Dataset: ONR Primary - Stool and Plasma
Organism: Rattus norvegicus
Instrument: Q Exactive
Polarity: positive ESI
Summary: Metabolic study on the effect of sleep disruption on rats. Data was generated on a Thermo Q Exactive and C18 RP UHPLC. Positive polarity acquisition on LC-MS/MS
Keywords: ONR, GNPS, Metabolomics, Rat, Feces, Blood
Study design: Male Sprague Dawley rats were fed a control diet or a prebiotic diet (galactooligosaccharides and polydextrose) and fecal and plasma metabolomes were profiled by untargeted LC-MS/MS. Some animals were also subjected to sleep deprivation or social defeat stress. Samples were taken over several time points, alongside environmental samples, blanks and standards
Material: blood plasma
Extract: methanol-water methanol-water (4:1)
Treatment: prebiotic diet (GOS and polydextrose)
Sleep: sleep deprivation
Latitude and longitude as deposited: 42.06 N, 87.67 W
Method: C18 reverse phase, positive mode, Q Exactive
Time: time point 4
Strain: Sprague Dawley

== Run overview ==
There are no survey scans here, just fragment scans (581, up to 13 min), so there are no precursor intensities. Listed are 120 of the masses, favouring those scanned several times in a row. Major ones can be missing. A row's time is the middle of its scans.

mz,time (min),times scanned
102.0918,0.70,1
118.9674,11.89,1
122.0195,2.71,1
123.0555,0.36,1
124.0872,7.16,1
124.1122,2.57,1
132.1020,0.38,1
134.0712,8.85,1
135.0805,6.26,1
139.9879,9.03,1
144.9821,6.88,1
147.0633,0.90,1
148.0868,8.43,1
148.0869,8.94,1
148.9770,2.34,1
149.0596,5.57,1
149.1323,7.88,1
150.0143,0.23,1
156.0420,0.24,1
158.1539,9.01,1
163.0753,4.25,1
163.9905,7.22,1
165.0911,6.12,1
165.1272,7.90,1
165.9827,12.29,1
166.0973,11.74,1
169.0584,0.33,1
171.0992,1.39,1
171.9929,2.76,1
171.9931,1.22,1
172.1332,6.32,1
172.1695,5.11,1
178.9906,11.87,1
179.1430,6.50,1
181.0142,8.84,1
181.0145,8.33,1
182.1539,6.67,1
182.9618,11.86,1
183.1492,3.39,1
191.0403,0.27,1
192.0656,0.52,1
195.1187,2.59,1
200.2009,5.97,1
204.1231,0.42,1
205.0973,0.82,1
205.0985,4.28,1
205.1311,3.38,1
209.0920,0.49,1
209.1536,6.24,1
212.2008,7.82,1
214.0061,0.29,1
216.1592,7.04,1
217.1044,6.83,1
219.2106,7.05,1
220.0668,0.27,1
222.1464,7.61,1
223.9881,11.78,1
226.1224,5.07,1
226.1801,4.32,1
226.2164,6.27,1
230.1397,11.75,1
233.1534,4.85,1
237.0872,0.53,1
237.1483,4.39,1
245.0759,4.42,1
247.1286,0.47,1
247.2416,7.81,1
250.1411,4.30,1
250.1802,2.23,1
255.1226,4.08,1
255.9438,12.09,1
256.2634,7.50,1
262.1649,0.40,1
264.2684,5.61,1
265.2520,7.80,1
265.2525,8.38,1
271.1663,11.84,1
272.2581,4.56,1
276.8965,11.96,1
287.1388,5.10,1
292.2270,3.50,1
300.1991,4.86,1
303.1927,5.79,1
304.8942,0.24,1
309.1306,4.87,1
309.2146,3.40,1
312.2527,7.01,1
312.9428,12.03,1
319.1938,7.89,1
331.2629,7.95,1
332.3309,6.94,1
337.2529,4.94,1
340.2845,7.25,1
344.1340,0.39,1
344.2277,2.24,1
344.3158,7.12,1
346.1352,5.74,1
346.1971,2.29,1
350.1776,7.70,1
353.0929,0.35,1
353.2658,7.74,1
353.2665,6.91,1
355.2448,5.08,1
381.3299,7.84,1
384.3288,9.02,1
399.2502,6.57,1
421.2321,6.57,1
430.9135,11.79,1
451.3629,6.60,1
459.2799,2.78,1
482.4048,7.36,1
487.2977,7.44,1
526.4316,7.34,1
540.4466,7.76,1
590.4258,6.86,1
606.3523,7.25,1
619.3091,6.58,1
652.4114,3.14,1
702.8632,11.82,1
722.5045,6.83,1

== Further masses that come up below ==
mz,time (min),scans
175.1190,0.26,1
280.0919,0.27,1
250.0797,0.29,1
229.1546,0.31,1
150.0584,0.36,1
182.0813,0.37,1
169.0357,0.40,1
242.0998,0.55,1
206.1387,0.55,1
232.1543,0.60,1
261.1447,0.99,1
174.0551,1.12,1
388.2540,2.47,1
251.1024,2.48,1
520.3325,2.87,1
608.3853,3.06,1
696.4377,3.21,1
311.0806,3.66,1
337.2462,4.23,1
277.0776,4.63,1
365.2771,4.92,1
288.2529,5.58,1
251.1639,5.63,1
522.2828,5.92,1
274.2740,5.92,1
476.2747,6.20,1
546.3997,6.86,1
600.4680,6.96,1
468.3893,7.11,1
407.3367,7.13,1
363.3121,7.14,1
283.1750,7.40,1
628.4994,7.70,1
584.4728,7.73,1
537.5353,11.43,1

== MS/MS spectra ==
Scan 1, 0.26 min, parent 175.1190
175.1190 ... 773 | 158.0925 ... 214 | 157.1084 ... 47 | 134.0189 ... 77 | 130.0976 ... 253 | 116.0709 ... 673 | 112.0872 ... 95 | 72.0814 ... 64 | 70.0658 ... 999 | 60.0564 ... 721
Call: Neutral formula C6H14N4O2 ([M+H]+); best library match Arginine, SMILES N=C(N)NCCCC(N)C(=O)O. (Organic acids and derivatives > Carboxylic acids and derivatives).
Peak formulas, by exact mass:
70.0658 C4H8N+
72.0814 C4H10N+
112.0872 C5H10N3+
116.0709 C5H10NO2+ (*CCCC(N)C(=O)O)
130.0976 C5H12N3O+
157.1084 C6H13N4O+
158.0925 C6H12N3O2+
175.1190 C6H15N4O2+ precursor

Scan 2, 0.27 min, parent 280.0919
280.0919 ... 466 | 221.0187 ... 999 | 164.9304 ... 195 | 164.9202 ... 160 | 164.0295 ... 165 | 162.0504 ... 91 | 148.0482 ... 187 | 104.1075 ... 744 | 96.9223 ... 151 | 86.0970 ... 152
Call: Likely Glycero-3-phosphocholine, C[N+](C)(C)CCOP(=O)([O-])OCC(O)CO (C8H20NO6P, [M+Na]+). Confidence 0.86. Class: Glycerophospholipids.
Structure candidates for C8H20NO6P [M+Na]+, most likely first:
Glycero-3-phosphocholine, C[N+](C)(C)CCOP(=O)([O-])OCC(O)CO (0.86)
beta-glycerylphosphocholine, C[N+](C)(C)CCOP(=O)([O-])OC(CO)CO (0.03)
none of these (0.11)
Peak formulas, by exact mass:
86.0970 C5H12N+
104.1075 C5H14NO+ choline
221.0187 C5H11NaO6P+ (*CCOP(=O)([O-])OCC(O)CO)
280.0919 C8H20NNaO6P+ precursor

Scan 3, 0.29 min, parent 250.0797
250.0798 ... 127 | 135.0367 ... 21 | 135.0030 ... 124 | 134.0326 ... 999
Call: Tentatively Deoxycytidine, N=c1ccn(C2CC(O)C(CO)O2)c(O)n1 or a related isomer (C9H13N3O4, [M+Na]+). Confidence 0.56.
Structure candidates for C9H13N3O4 [M+Na]+, most likely first:
Deoxycytidine, N=c1ccn(C2CC(O)C(CO)O2)c(O)n1 (0.49)
none of these (0.51)
Peak formulas, by exact mass:
134.0326 C4H5N3NaO+
250.0798 C9H13N3NaO4+ precursor

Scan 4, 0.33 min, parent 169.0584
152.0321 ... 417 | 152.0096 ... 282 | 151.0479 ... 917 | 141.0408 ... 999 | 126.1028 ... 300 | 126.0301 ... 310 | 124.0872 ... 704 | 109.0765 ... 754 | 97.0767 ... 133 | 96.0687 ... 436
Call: Likely Glutamine, NC(=O)CCC(N)C(=O)O (C5H10N2O3, [M+Na]+). Confidence 0.85. Class: Carboxylic acids and derivatives.
Structure candidates for C5H10N2O3 [M+Na]+, most likely first:
Glutamine, NC(=O)CCC(N)C(=O)O (0.85)
Isoglutamine, NC(=O)C(N)CCC(=O)O (0.04)
none of these (0.11)
Peak formulas, by exact mass:
151.0479 C5H8N2NaO2+
152.0321 C5H7NNaO3+

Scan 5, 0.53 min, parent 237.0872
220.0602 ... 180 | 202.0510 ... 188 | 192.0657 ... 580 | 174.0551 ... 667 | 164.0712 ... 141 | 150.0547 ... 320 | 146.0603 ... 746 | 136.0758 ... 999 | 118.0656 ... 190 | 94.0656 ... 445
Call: C11H12N2O4, seen as [M+H]+. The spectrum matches Formylkynurenine, NC(CC(=O)c1ccccc1NC=O)C(=O)O (MSI level 2). Compound class: Organic oxygen compounds > Organooxygen compounds.
Peak formulas, by exact mass:
94.0656 C6H8N+
118.0656 C8H8N+
136.0758 C8H10NO+
146.0603 C9H8NO+
150.0547 C8H8NO2+ (*C(=O)c1ccccc1NC=O)
164.0712 C9H10NO2+ (*CC(=O)c1ccccc1NC=O)
174.0551 C10H8NO2+
192.0657 C10H10NO3+
202.0510 C11H8NO3+
220.0602 C11H10NO4+

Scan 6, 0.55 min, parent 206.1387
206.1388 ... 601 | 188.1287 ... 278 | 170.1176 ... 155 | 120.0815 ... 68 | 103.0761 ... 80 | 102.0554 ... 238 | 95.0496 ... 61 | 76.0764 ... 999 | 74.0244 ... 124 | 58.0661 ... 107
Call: [M+H]+ of Dexpanthenol (C9H19NO4); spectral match. C(O)CCNC(=O)C(O)C(C)(C)CO. Compound class: Lipids and lipid-like molecules > Fatty Acyls.
Peak formulas, by exact mass:
58.0661 C3H8N+
74.0244 C2H4NO2+
76.0764 C3H10NO+
95.0496 C6H7O+
102.0554 C4H8NO2+ (*C(=O)NCCCO)
103.0761 C5H11O2+ (*C(O)C(C)(C)CO)
170.1176 C9H16NO2+
188.1287 C9H18NO3+
206.1388 C9H20NO4+ precursor

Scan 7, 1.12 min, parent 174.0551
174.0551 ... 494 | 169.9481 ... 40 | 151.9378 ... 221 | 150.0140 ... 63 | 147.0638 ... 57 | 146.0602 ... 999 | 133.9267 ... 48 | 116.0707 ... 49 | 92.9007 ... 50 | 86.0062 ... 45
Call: [M+H]+ of C10H7NO2; best candidate, uncertain: 2-quinolinecarboxylic acid, O=C(O)c1ccc2ccccc2n1. Confidence 0.69.
Structure candidates for C10H7NO2 [M+H]+, most likely first:
2-quinolinecarboxylic acid, O=C(O)c1ccc2ccccc2n1 (0.69)
none of these (0.31)
Peak formulas, by exact mass:
146.0602 C9H8NO+
174.0551 C10H8NO2+ precursor

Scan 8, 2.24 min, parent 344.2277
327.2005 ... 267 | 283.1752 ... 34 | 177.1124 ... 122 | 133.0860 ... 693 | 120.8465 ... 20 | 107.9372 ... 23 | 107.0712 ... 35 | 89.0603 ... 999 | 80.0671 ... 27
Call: C14H30O8, seen as [M+NH4]+; assigned to heptaethylene glycol, OCCOCCOCCOCCOCCOCCOCCO. Confidence 0.96. Class: Organooxygen compounds.
Structure candidates for C14H30O8 [M+NH4]+, most likely first:
heptaethylene glycol, OCCOCCOCCOCCOCCOCCOCCO (0.96)
none of these (0.04)
Peak formulas, by exact mass:
89.0603 C4H9O2+ (*CCOCCO)
133.0860 C6H13O3+ (*CCOCCOCCO)
177.1124 C8H17O4+ (*CCOCCOCCOCCO)

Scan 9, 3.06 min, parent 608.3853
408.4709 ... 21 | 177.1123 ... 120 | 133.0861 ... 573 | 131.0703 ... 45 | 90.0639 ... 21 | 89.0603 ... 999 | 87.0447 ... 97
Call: C26H54O14, seen as [M+NH4]+; assigned to HO-PEG13-OH, OCCOCCOCCOCCOCCOCCOCCOCCOCCOCCOCCOCCOCCO. Confidence 0.97. Class: Organooxygen compounds.
Structure candidates for C26H54O14 [M+NH4]+, most likely first:
HO-PEG13-OH, OCCOCCOCCOCCOCCOCCOCCOCCOCCOCCOCCOCCOCCO (0.97)
none of these (0.03)
Peak formulas, by exact mass:
87.0447 C4H7O2+
89.0603 C4H9O2+ (*CCOCCO)
131.0703 C6H11O3+
133.0861 C6H13O3+ (*CCOCCOCCO)
177.1123 C8H17O4+ (*CCOCCOCCOCCO)

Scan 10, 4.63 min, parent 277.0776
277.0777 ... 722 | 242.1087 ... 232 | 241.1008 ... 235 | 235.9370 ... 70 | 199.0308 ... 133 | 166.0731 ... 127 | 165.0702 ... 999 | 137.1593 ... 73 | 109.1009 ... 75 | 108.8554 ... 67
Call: [M+H-H2O]+ of C19H15ClO; best candidate, uncertain: (2-Chlorophenyl)diphenylmethanol, OC(c1ccccc1)(c1ccccc1)c1ccccc1Cl. Confidence 0.67. Class: Triphenyl compounds.
Structure candidates for C19H15ClO [M+H-H2O]+, most likely first:
(2-Chlorophenyl)diphenylmethanol, OC(c1ccccc1)(c1ccccc1)c1ccccc1Cl (0.67)
(4-chlorophenyl)-diphenylmethanol, OC(c1ccccc1)(c1ccccc1)c1ccc(Cl)cc1 (0.03)
none of these (0.30)
Peak formulas, by exact mass:
165.0702 C13H9+
199.0308 C13H8Cl+
241.1008 C19H13+
242.1087 C19H14+•
277.0777 C19H14Cl+ precursor

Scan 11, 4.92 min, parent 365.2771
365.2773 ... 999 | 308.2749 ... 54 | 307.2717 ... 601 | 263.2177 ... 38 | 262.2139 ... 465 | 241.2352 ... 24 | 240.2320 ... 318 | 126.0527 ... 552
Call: Lauramidopropyl betaine, CCCCCCCCCCCC(=O)NCCC[N+](C)(C)CC(=O)[O-] or a close isomer (C19H38N2O3, [M+Na]+). Confidence 0.94. Class: Carboxylic acids and derivatives.
Peak formulas, by exact mass:
126.0527 C4H9NNaO2+
240.2320 C15H30NO+
262.2139 C15H29NNaO+
307.2717 C17H36N2NaO+
365.2773 C19H38N2NaO3+ precursor

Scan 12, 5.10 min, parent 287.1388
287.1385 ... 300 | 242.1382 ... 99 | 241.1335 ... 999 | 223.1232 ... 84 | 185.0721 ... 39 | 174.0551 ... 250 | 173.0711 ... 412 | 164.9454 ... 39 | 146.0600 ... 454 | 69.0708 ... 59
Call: Tentatively 3-methyl-2-(quinoline-2-carbonylamino)pentanoic acid, CCC(C)C(NC(=O)c1ccc2ccccc2n1)C(=O)O or a related isomer (C16H18N2O3, [M+H]+). Confidence 0.63.
Structure candidates for C16H18N2O3 [M+H]+, most likely first:
3-methyl-2-(quinoline-2-carbonylamino)pentanoic acid, CCC(C)C(NC(=O)c1ccc2ccccc2n1)C(=O)O (0.23)
none of these (0.77)
Peak formulas, by exact mass:
69.0708 C5H9+
146.0600 C9H8NO+
173.0711 C10H9N2O+
174.0551 C10H8NO2+
223.1232 C15H15N2+
241.1335 C15H17N2O+
287.1385 C16H19N2O3+ precursor

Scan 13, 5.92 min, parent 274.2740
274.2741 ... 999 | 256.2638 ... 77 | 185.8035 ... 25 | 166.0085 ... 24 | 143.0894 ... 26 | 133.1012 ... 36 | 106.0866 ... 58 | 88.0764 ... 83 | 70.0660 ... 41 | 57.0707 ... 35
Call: Tentatively Lauryldiethanolamine, CCCCCCCCCCCCN(CCO)CCO or a related isomer (C16H35NO2, [M+H]+). Confidence 0.58.
Structure candidates, most likely first:
Lauryldiethanolamine, CCCCCCCCCCCCN(CCO)CCO as [M+H]+ (0.34)
Palmitic acid, CCCCCCCCCCCCCCCC(=O)O as [M+NH4]+ (0.09)
none of these (0.57)
Peak formulas, by exact mass:
57.0707 C4H9+
70.0660 C4H8N+
88.0764 C4H10NO+
106.0866 C4H12NO2+
256.2638 C16H34NO+
274.2741 C16H36NO2+ precursor

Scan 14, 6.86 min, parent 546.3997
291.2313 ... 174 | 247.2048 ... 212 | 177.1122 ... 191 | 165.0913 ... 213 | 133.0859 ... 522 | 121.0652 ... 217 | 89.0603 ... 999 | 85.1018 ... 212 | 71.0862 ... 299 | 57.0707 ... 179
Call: Tentatively CCCCCCCCCc1ccc(OCCOCCOCCOCCOCCOCCOCCO)cc1 or a related isomer (C29H52O8, [M+NH4]+). Confidence 0.53. Class: Phenol ethers.
Structure candidates for C29H52O8 [M+NH4]+, most likely first:
CCCCCCCCCc1ccc(OCCOCCOCCOCCOCCOCCOCCO)cc1 (0.46)
CCCCCCC(C)(C)c1ccc(OCCOCCOCCOCCOCCOCCOCCO)cc1 (0.06)
CCC(C)CCC(CC)c1ccc(OCCOCCOCCOCCOCCOCCOCCO)cc1 (0.05)
CC(C)CCCCCCc1ccc(OCCOCCOCCOCCOCCOCCOCCO)cc1 (0.03)
none of these (0.40)
Peak formulas, by exact mass:
57.0707 C4H9+
71.0862 C5H11+
85.1018 C6H13+
121.0652 C8H9O+
165.0913 C10H13O2+
291.2313 C19H31O2+

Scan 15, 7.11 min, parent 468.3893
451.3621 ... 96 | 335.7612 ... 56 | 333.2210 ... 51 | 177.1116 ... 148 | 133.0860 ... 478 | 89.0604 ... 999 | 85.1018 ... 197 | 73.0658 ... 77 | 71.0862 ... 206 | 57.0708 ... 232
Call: Tentatively Hexaethylene glycol monododecyl ether, CCCCCCCCCCCCOCCOCCOCCOCCOCCOCCO or a related isomer (C24H50O7, [M+NH4]+). Confidence 0.52. Class: Organooxygen compounds.
Structure candidates for C24H50O7 [M+NH4]+, most likely first:
Hexaethylene glycol monododecyl ether, CCCCCCCCCCCCOCCOCCOCCOCCOCCOCCO (0.43)
none of these (0.57)
Peak formulas, by exact mass:
57.0708 C4H9+
71.0862 C5H11+
73.0658 C4H9O+
85.1018 C6H13+
451.3621 C24H51O7+

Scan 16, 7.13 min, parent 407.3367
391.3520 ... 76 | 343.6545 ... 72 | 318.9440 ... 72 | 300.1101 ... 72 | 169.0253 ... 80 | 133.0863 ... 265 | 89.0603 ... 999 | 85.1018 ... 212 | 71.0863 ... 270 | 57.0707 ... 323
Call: Tentatively Laureth-5, CCCCCCCCCCCCOCCOCCOCCOCCOCCO or a related isomer (C22H46O6, [M+H]+). Confidence 0.68. Class: Organooxygen compounds.
Peak formulas, by exact mass:
57.0707 C4H9+
71.0863 C5H11+
85.1018 C6H13+

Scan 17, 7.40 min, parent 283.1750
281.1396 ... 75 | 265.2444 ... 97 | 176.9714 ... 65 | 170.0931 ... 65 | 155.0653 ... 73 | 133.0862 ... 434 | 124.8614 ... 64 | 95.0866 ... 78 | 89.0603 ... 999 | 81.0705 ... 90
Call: Likely Hexaethylene glycol, OCCOCCOCCOCCOCCOCCO (C12H26O7, [M+H]+). Confidence 0.87. Class: Organooxygen compounds. This scan alone may not settle the call.
Structure candidates for C12H26O7 [M+H]+, most likely first:
Hexaethylene glycol, OCCOCCOCCOCCOCCOCCO (0.87)
none of these (0.13)
Peak formulas, by exact mass:
81.0705 C6H9+
89.0603 C4H9O2+ (*CCOCCO)
95.0866 C7H11+
133.0862 C6H13O3+ (*CCOCCOCCO)

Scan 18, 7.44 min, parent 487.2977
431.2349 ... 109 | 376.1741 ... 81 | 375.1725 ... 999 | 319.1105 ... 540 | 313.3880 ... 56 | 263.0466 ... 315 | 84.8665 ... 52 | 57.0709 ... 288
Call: [M+H]+ of C29H43O4P; best candidate, uncertain: CC(C)(C)c1cc2c(c(C(C)(C)C)c1)OP(=O)(O)Oc1c(cc(C(C)(C)C)cc1C(C)(C)C)C2. Confidence 0.53. Class: Organic phosphoric acids and derivatives.
Structure candidates for C29H43O4P [M+H]+, most likely first:
CC(C)(C)c1cc2c(c(C(C)(C)C)c1)OP(=O)(O)Oc1c(cc(C(C)(C)C)cc1C(C)(C)C)C2 (0.53)
CC(C)(C)c1ccc2c(C(C)(C)C)c1Cc1c(C(C)(C)C)ccc(c1C(C)(C)C)OP(=O)(O)O2 (0.04)
COP1(=O)Oc2c(cc(C(C)(C)C)cc2C(C)(C)C)-c2cc(C(C)(C)C)cc(C(C)(C)C)c2O1 (0.04)
CC(C)(C)c1cc2c(c(C(C)(C)C)c1)Cc1c(cc(C(C)(C)C)cc1C(C)(C)C)OP(=O)(O)O2 (0.04)
none of these (0.35)
Peak formulas, by exact mass:
57.0709 C4H9+
263.0466 C13H12O4P+
319.1105 C17H20O4P+
375.1725 C21H28O4P+
431.2349 C25H36O4P+

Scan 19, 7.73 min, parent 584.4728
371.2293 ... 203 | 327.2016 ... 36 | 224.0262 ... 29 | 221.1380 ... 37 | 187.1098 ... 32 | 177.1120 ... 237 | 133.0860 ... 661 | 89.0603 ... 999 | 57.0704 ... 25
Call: Tentatively CCCCCCCCCCCCCCOCCOCCOCCOCCOCCOCCOCCOCCO or a related isomer (C30H62O9, [M+NH4]+). Confidence 0.60. Class: Organooxygen compounds.
Peak formulas, by exact mass:
89.0603 C4H9O2+
133.0860 C6H13O3+
177.1120 C8H17O4+
371.2293 C16H35O9+

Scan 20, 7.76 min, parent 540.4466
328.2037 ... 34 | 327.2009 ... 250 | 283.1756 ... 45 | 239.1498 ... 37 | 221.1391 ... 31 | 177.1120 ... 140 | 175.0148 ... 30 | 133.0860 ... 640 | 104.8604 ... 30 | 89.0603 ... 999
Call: Tentatively CCCCCCCCCCCCCCOCCOCCOCCOCCOCCOCCOCCO or a related isomer (C28H58O8, [M+NH4]+). Confidence 0.60. Class: Organooxygen compounds.
Peak formulas, by exact mass:
283.1756 C12H27O7+
327.2009 C14H31O8+

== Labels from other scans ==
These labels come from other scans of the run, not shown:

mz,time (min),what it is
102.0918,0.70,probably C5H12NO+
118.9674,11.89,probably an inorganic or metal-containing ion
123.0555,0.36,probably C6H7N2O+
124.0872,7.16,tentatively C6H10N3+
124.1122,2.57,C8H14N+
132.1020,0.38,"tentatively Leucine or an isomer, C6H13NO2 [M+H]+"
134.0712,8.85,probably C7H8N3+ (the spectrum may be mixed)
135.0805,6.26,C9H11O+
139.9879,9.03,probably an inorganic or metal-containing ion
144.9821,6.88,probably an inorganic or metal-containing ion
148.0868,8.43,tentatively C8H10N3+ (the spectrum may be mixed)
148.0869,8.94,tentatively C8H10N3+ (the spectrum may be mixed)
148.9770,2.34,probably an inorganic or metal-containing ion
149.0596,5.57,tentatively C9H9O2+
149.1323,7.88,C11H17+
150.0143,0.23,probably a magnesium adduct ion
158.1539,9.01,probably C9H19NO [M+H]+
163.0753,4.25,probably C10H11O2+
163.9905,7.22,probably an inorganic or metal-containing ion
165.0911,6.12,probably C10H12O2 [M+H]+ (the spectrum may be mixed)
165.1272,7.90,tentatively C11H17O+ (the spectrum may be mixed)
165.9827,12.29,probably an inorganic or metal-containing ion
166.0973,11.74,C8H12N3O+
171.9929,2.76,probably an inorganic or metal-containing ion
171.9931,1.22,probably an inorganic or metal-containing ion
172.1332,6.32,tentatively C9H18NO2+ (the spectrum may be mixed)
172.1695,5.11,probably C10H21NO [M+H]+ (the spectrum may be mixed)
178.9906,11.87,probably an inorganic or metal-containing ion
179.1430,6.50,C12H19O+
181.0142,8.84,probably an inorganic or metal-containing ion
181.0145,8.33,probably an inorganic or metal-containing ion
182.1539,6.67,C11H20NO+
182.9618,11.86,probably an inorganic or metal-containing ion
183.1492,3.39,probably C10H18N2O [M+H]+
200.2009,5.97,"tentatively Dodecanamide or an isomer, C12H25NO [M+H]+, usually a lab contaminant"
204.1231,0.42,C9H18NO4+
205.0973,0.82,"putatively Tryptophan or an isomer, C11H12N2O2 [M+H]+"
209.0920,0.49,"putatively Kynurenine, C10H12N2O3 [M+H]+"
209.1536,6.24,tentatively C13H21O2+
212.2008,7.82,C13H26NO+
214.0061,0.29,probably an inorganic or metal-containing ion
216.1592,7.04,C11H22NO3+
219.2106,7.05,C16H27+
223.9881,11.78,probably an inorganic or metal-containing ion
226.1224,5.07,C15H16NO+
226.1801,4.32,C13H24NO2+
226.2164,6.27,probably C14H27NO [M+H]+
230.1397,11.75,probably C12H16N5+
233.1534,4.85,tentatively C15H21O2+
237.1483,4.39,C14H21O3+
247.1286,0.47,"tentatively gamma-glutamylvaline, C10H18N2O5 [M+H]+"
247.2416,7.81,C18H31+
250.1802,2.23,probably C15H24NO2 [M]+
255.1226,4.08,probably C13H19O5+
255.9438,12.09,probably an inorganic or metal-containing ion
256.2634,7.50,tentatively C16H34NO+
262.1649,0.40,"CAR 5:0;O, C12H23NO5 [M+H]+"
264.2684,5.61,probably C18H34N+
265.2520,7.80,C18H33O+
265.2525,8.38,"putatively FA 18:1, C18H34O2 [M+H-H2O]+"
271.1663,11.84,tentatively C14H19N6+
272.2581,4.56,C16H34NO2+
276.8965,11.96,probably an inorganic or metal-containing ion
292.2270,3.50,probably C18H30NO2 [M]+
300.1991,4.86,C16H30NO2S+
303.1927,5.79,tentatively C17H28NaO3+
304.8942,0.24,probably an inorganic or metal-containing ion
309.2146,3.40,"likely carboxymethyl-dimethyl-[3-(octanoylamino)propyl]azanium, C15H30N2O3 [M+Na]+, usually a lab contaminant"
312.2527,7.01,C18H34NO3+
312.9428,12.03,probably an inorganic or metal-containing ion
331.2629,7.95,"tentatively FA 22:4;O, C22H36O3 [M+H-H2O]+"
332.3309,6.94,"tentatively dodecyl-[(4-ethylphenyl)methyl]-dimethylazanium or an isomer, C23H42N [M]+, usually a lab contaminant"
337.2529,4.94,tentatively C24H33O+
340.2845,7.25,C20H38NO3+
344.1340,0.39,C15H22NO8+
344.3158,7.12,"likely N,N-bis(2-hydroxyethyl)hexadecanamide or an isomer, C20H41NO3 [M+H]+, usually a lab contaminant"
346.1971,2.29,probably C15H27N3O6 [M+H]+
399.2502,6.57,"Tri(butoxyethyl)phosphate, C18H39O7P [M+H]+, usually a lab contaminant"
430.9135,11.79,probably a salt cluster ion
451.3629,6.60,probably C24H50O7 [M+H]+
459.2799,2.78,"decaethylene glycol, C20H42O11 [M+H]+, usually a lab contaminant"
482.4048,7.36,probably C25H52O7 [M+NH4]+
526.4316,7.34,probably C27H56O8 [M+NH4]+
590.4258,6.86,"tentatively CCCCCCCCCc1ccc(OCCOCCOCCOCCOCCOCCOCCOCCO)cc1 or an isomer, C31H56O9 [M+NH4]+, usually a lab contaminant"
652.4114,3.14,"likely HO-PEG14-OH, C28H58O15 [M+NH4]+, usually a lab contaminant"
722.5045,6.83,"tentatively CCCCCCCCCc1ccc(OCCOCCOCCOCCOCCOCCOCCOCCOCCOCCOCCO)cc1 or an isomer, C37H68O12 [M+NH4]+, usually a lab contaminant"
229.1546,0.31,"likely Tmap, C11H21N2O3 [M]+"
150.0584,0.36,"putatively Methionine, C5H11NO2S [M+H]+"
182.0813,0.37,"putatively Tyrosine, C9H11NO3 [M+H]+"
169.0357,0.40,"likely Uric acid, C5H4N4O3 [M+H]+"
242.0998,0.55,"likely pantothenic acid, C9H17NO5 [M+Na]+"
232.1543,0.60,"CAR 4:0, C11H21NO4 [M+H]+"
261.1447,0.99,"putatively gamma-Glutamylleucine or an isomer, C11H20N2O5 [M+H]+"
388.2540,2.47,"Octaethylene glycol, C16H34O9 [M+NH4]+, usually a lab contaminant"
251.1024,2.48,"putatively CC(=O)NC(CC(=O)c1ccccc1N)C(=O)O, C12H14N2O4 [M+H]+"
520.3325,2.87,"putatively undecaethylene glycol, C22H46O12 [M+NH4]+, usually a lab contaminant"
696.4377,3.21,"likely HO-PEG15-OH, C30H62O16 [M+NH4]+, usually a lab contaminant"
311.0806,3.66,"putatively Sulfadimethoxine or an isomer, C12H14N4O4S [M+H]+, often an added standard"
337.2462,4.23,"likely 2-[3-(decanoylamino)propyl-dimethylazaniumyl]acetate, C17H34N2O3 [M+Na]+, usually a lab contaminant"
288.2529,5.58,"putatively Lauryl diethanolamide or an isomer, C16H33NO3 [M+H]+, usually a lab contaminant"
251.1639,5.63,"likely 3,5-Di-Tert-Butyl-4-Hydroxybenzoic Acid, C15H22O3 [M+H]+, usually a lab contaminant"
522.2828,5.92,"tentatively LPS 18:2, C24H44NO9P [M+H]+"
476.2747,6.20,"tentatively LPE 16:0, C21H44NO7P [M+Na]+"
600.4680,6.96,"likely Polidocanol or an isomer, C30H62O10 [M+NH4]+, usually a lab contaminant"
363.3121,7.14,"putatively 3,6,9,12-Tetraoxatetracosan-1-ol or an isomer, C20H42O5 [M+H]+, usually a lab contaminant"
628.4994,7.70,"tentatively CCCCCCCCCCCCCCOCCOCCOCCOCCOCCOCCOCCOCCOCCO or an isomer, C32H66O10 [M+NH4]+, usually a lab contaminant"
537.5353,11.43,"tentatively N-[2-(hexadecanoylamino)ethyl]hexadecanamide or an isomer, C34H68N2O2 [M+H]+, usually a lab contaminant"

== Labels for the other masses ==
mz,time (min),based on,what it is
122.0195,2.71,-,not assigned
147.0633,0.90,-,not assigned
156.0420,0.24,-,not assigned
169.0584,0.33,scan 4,"likely Glutamine, C5H10N2O3 [M+Na]+"
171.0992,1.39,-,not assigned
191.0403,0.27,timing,probably [M+2Na-H]+ of the molecule that gives 169.0584 (likely Glutamine)
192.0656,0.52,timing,probably [M+H-NH3]+ of the molecule that gives 209.0920 (putatively Kynurenine)
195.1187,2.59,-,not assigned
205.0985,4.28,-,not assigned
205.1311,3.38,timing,probably [M+Na]+ of the molecule that gives 183.1492 (C10H18N2O)
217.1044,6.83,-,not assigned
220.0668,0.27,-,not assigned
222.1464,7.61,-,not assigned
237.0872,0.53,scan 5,"putatively Formylkynurenine, C11H12N2O4 [M+H]+"
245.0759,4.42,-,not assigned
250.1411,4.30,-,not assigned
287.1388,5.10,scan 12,"tentatively 3-methyl-2-(quinoline-2-carbonylamino)pentanoic acid or an isomer, C16H18N2O3 [M+H]+"
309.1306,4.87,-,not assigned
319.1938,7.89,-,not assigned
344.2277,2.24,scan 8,"heptaethylene glycol, C14H30O8 [M+NH4]+, usually a lab contaminant"
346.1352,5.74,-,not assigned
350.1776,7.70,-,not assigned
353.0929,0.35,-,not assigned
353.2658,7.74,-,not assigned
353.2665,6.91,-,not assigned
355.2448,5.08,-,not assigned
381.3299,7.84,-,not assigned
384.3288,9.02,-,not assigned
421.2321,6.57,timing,"probably [M+Na]+ of the molecule that gives 399.2502 (Tri(butoxyethyl)phosphate), usually a lab contaminant"
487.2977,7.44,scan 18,"tentatively CC(C)(C)c1cc2c(c(C(C)(C)C)c1)OP(=O)(O)Oc1c(cc(C(C)(C)C)cc1C(C)(C)C)C2, C29H43O4P [M+H]+, usually a lab contaminant"
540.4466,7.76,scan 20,"tentatively CCCCCCCCCCCCCCOCCOCCOCCOCCOCCOCCOCCO or an isomer, C28H58O8 [M+NH4]+, usually a lab contaminant"
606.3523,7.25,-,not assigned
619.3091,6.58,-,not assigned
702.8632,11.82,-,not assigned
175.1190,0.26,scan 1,"putatively Arginine, C6H14N4O2 [M+H]+"
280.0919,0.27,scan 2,"likely Glycero-3-phosphocholine, C8H20NO6P [M+Na]+"
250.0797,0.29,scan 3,"tentatively Deoxycytidine or an isomer, C9H13N3O4 [M+Na]+"
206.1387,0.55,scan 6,"putatively Dexpanthenol, C9H19NO4 [M+H]+"
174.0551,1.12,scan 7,"tentatively 2-quinolinecarboxylic acid, C10H7NO2 [M+H]+"
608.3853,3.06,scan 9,"HO-PEG13-OH, C26H54O14 [M+NH4]+, usually a lab contaminant"
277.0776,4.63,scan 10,"tentatively (2-Chlorophenyl)diphenylmethanol, C19H15ClO [M+H-H2O]+"
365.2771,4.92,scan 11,"Lauramidopropyl betaine or an isomer, C19H38N2O3 [M+Na]+, usually a lab contaminant"
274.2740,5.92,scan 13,"tentatively Lauryldiethanolamine or an isomer, C16H35NO2 [M+H]+, usually a lab contaminant"
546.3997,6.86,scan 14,"tentatively CCCCCCCCCc1ccc(OCCOCCOCCOCCOCCOCCOCCO)cc1 or an isomer, C29H52O8 [M+NH4]+, usually a lab contaminant"
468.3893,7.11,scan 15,"tentatively Hexaethylene glycol monododecyl ether or an isomer, C24H50O7 [M+NH4]+, usually a lab contaminant"
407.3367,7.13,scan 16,"tentatively Laureth-5 or an isomer, C22H46O6 [M+H]+, usually a lab contaminant"
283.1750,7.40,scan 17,"likely Hexaethylene glycol, C12H26O7 [M+H]+, usually a lab contaminant"
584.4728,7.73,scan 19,"tentatively CCCCCCCCCCCCCCOCCOCCOCCOCCOCCOCCOCCOCCO or an isomer, C30H62O9 [M+NH4]+, usually a lab contaminant"

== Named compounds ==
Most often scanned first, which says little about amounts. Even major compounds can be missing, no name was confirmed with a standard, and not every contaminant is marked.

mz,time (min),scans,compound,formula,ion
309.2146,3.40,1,"likely carboxymethyl-dimethyl-[3-(octanoylamino)propyl]azanium, usually a lab contaminant",C15H30N2O3,[M+Na]+
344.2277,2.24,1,"heptaethylene glycol, usually a lab contaminant",C14H30O8,[M+NH4]+
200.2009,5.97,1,"tentatively Dodecanamide or an isomer, usually a lab contaminant",C12H25NO,[M+H]+
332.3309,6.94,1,"tentatively dodecyl-[(4-ethylphenyl)methyl]-dimethylazanium or an isomer, usually a lab contaminant",C23H42N,[M]+
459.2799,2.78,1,"decaethylene glycol, usually a lab contaminant",C20H42O11,[M+H]+
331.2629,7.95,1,tentatively FA 22:4;O,C22H36O3,[M+H-H2O]+
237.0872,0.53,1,putatively Formylkynurenine,C11H12N2O4,[M+H]+
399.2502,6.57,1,"Tri(butoxyethyl)phosphate, usually a lab contaminant",C18H39O7P,[M+H]+
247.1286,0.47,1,tentatively gamma-glutamylvaline,C10H18N2O5,[M+H]+
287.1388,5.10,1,tentatively 3-methyl-2-(quinoline-2-carbonylamino)pentanoic acid or an isomer,C16H18N2O3,[M+H]+
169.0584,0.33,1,likely Glutamine,C5H10N2O3,[M+Na]+
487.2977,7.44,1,"tentatively CC(C)(C)c1cc2c(c(C(C)(C)C)c1)OP(=O)(O)Oc1c(cc(C(C)(C)C)cc1C(C)(C)C)C2, usually a lab contaminant",C29H43O4P,[M+H]+
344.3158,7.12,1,"likely N,N-bis(2-hydroxyethyl)hexadecanamide or an isomer, usually a lab contaminant",C20H41NO3,[M+H]+
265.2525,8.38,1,putatively FA 18:1,C18H34O2,[M+H-H2O]+
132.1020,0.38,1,tentatively Leucine or an isomer,C6H13NO2,[M+H]+
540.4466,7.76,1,"tentatively CCCCCCCCCCCCCCOCCOCCOCCOCCOCCOCCOCCO or an isomer, usually a lab contaminant",C28H58O8,[M+NH4]+
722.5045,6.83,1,"tentatively CCCCCCCCCc1ccc(OCCOCCOCCOCCOCCOCCOCCOCCOCCOCCOCCO)cc1 or an isomer, usually a lab contaminant",C37H68O12,[M+NH4]+
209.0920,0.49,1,putatively Kynurenine,C10H12N2O3,[M+H]+
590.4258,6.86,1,"tentatively CCCCCCCCCc1ccc(OCCOCCOCCOCCOCCOCCOCCOCCO)cc1 or an isomer, usually a lab contaminant",C31H56O9,[M+NH4]+
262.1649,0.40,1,CAR 5:0;O,C12H23NO5,[M+H]+
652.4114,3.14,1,"likely HO-PEG14-OH, usually a lab contaminant",C28H58O15,[M+NH4]+
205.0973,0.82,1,putatively Tryptophan or an isomer,C11H12N2O2,[M+H]+
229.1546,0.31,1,likely Tmap,C11H21N2O3,[M]+
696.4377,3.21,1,"likely HO-PEG15-OH, usually a lab contaminant",C30H62O16,[M+NH4]+
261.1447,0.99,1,putatively gamma-Glutamylleucine or an isomer,C11H20N2O5,[M+H]+
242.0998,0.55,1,likely pantothenic acid,C9H17NO5,[M+Na]+
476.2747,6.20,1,tentatively LPE 16:0,C21H44NO7P,[M+Na]+
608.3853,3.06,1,"HO-PEG13-OH, usually a lab contaminant",C26H54O14,[M+NH4]+
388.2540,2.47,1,"Octaethylene glycol, usually a lab contaminant",C16H34O9,[M+NH4]+
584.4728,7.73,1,"tentatively CCCCCCCCCCCCCCOCCOCCOCCOCCOCCOCCOCCOCCO or an isomer, usually a lab contaminant",C30H62O9,[M+NH4]+
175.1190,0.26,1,putatively Arginine,C6H14N4O2,[M+H]+
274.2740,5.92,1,"tentatively Lauryldiethanolamine or an isomer, usually a lab contaminant",C16H35NO2,[M+H]+
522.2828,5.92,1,tentatively LPS 18:2,C24H44NO9P,[M+H]+
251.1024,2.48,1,putatively CC(=O)NC(CC(=O)c1ccccc1N)C(=O)O,C12H14N2O4,[M+H]+
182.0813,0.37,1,putatively Tyrosine,C9H11NO3,[M+H]+
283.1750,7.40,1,"likely Hexaethylene glycol, usually a lab contaminant",C12H26O7,[M+H]+
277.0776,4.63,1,tentatively (2-Chlorophenyl)diphenylmethanol,C19H15ClO,[M+H-H2O]+
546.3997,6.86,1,"tentatively CCCCCCCCCc1ccc(OCCOCCOCCOCCOCCOCCOCCO)cc1 or an isomer, usually a lab contaminant",C29H52O8,[M+NH4]+
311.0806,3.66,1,"putatively Sulfadimethoxine or an isomer, often an added standard",C12H14N4O4S,[M+H]+
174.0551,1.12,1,tentatively 2-quinolinecarboxylic acid,C10H7NO2,[M+H]+
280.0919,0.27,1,likely Glycero-3-phosphocholine,C8H20NO6P,[M+Na]+
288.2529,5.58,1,"putatively Lauryl diethanolamide or an isomer, usually a lab contaminant",C16H33NO3,[M+H]+
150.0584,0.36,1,putatively Methionine,C5H11NO2S,[M+H]+
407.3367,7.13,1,"tentatively Laureth-5 or an isomer, usually a lab contaminant",C22H46O6,[M+H]+
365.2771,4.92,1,"Lauramidopropyl betaine or an isomer, usually a lab contaminant",C19H38N2O3,[M+Na]+
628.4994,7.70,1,"tentatively CCCCCCCCCCCCCCOCCOCCOCCOCCOCCOCCOCCOCCOCCO or an isomer, usually a lab contaminant",C32H66O10,[M+NH4]+
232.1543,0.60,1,CAR 4:0,C11H21NO4,[M+H]+
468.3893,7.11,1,"tentatively Hexaethylene glycol monododecyl ether or an isomer, usually a lab contaminant",C24H50O7,[M+NH4]+
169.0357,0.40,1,likely Uric acid,C5H4N4O3,[M+H]+
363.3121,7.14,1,"putatively 3,6,9,12-Tetraoxatetracosan-1-ol or an isomer, usually a lab contaminant",C20H42O5,[M+H]+
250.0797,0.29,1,tentatively Deoxycytidine or an isomer,C9H13N3O4,[M+Na]+
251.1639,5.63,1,"likely 3,5-Di-Tert-Butyl-4-Hydroxybenzoic Acid, usually a lab contaminant",C15H22O3,[M+H]+
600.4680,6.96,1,"likely Polidocanol or an isomer, usually a lab contaminant",C30H62O10,[M+NH4]+
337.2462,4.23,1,"likely 2-[3-(decanoylamino)propyl-dimethylazaniumyl]acetate, usually a lab contaminant",C17H34N2O3,[M+Na]+
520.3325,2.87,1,"putatively undecaethylene glycol, usually a lab contaminant",C22H46O12,[M+NH4]+
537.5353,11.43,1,"tentatively N-[2-(hexadecanoylamino)ethyl]hexadecanamide or an isomer, usually a lab contaminant",C34H68N2O2,[M+H]+
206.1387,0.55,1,putatively Dexpanthenol,C9H19NO4,[M+H]+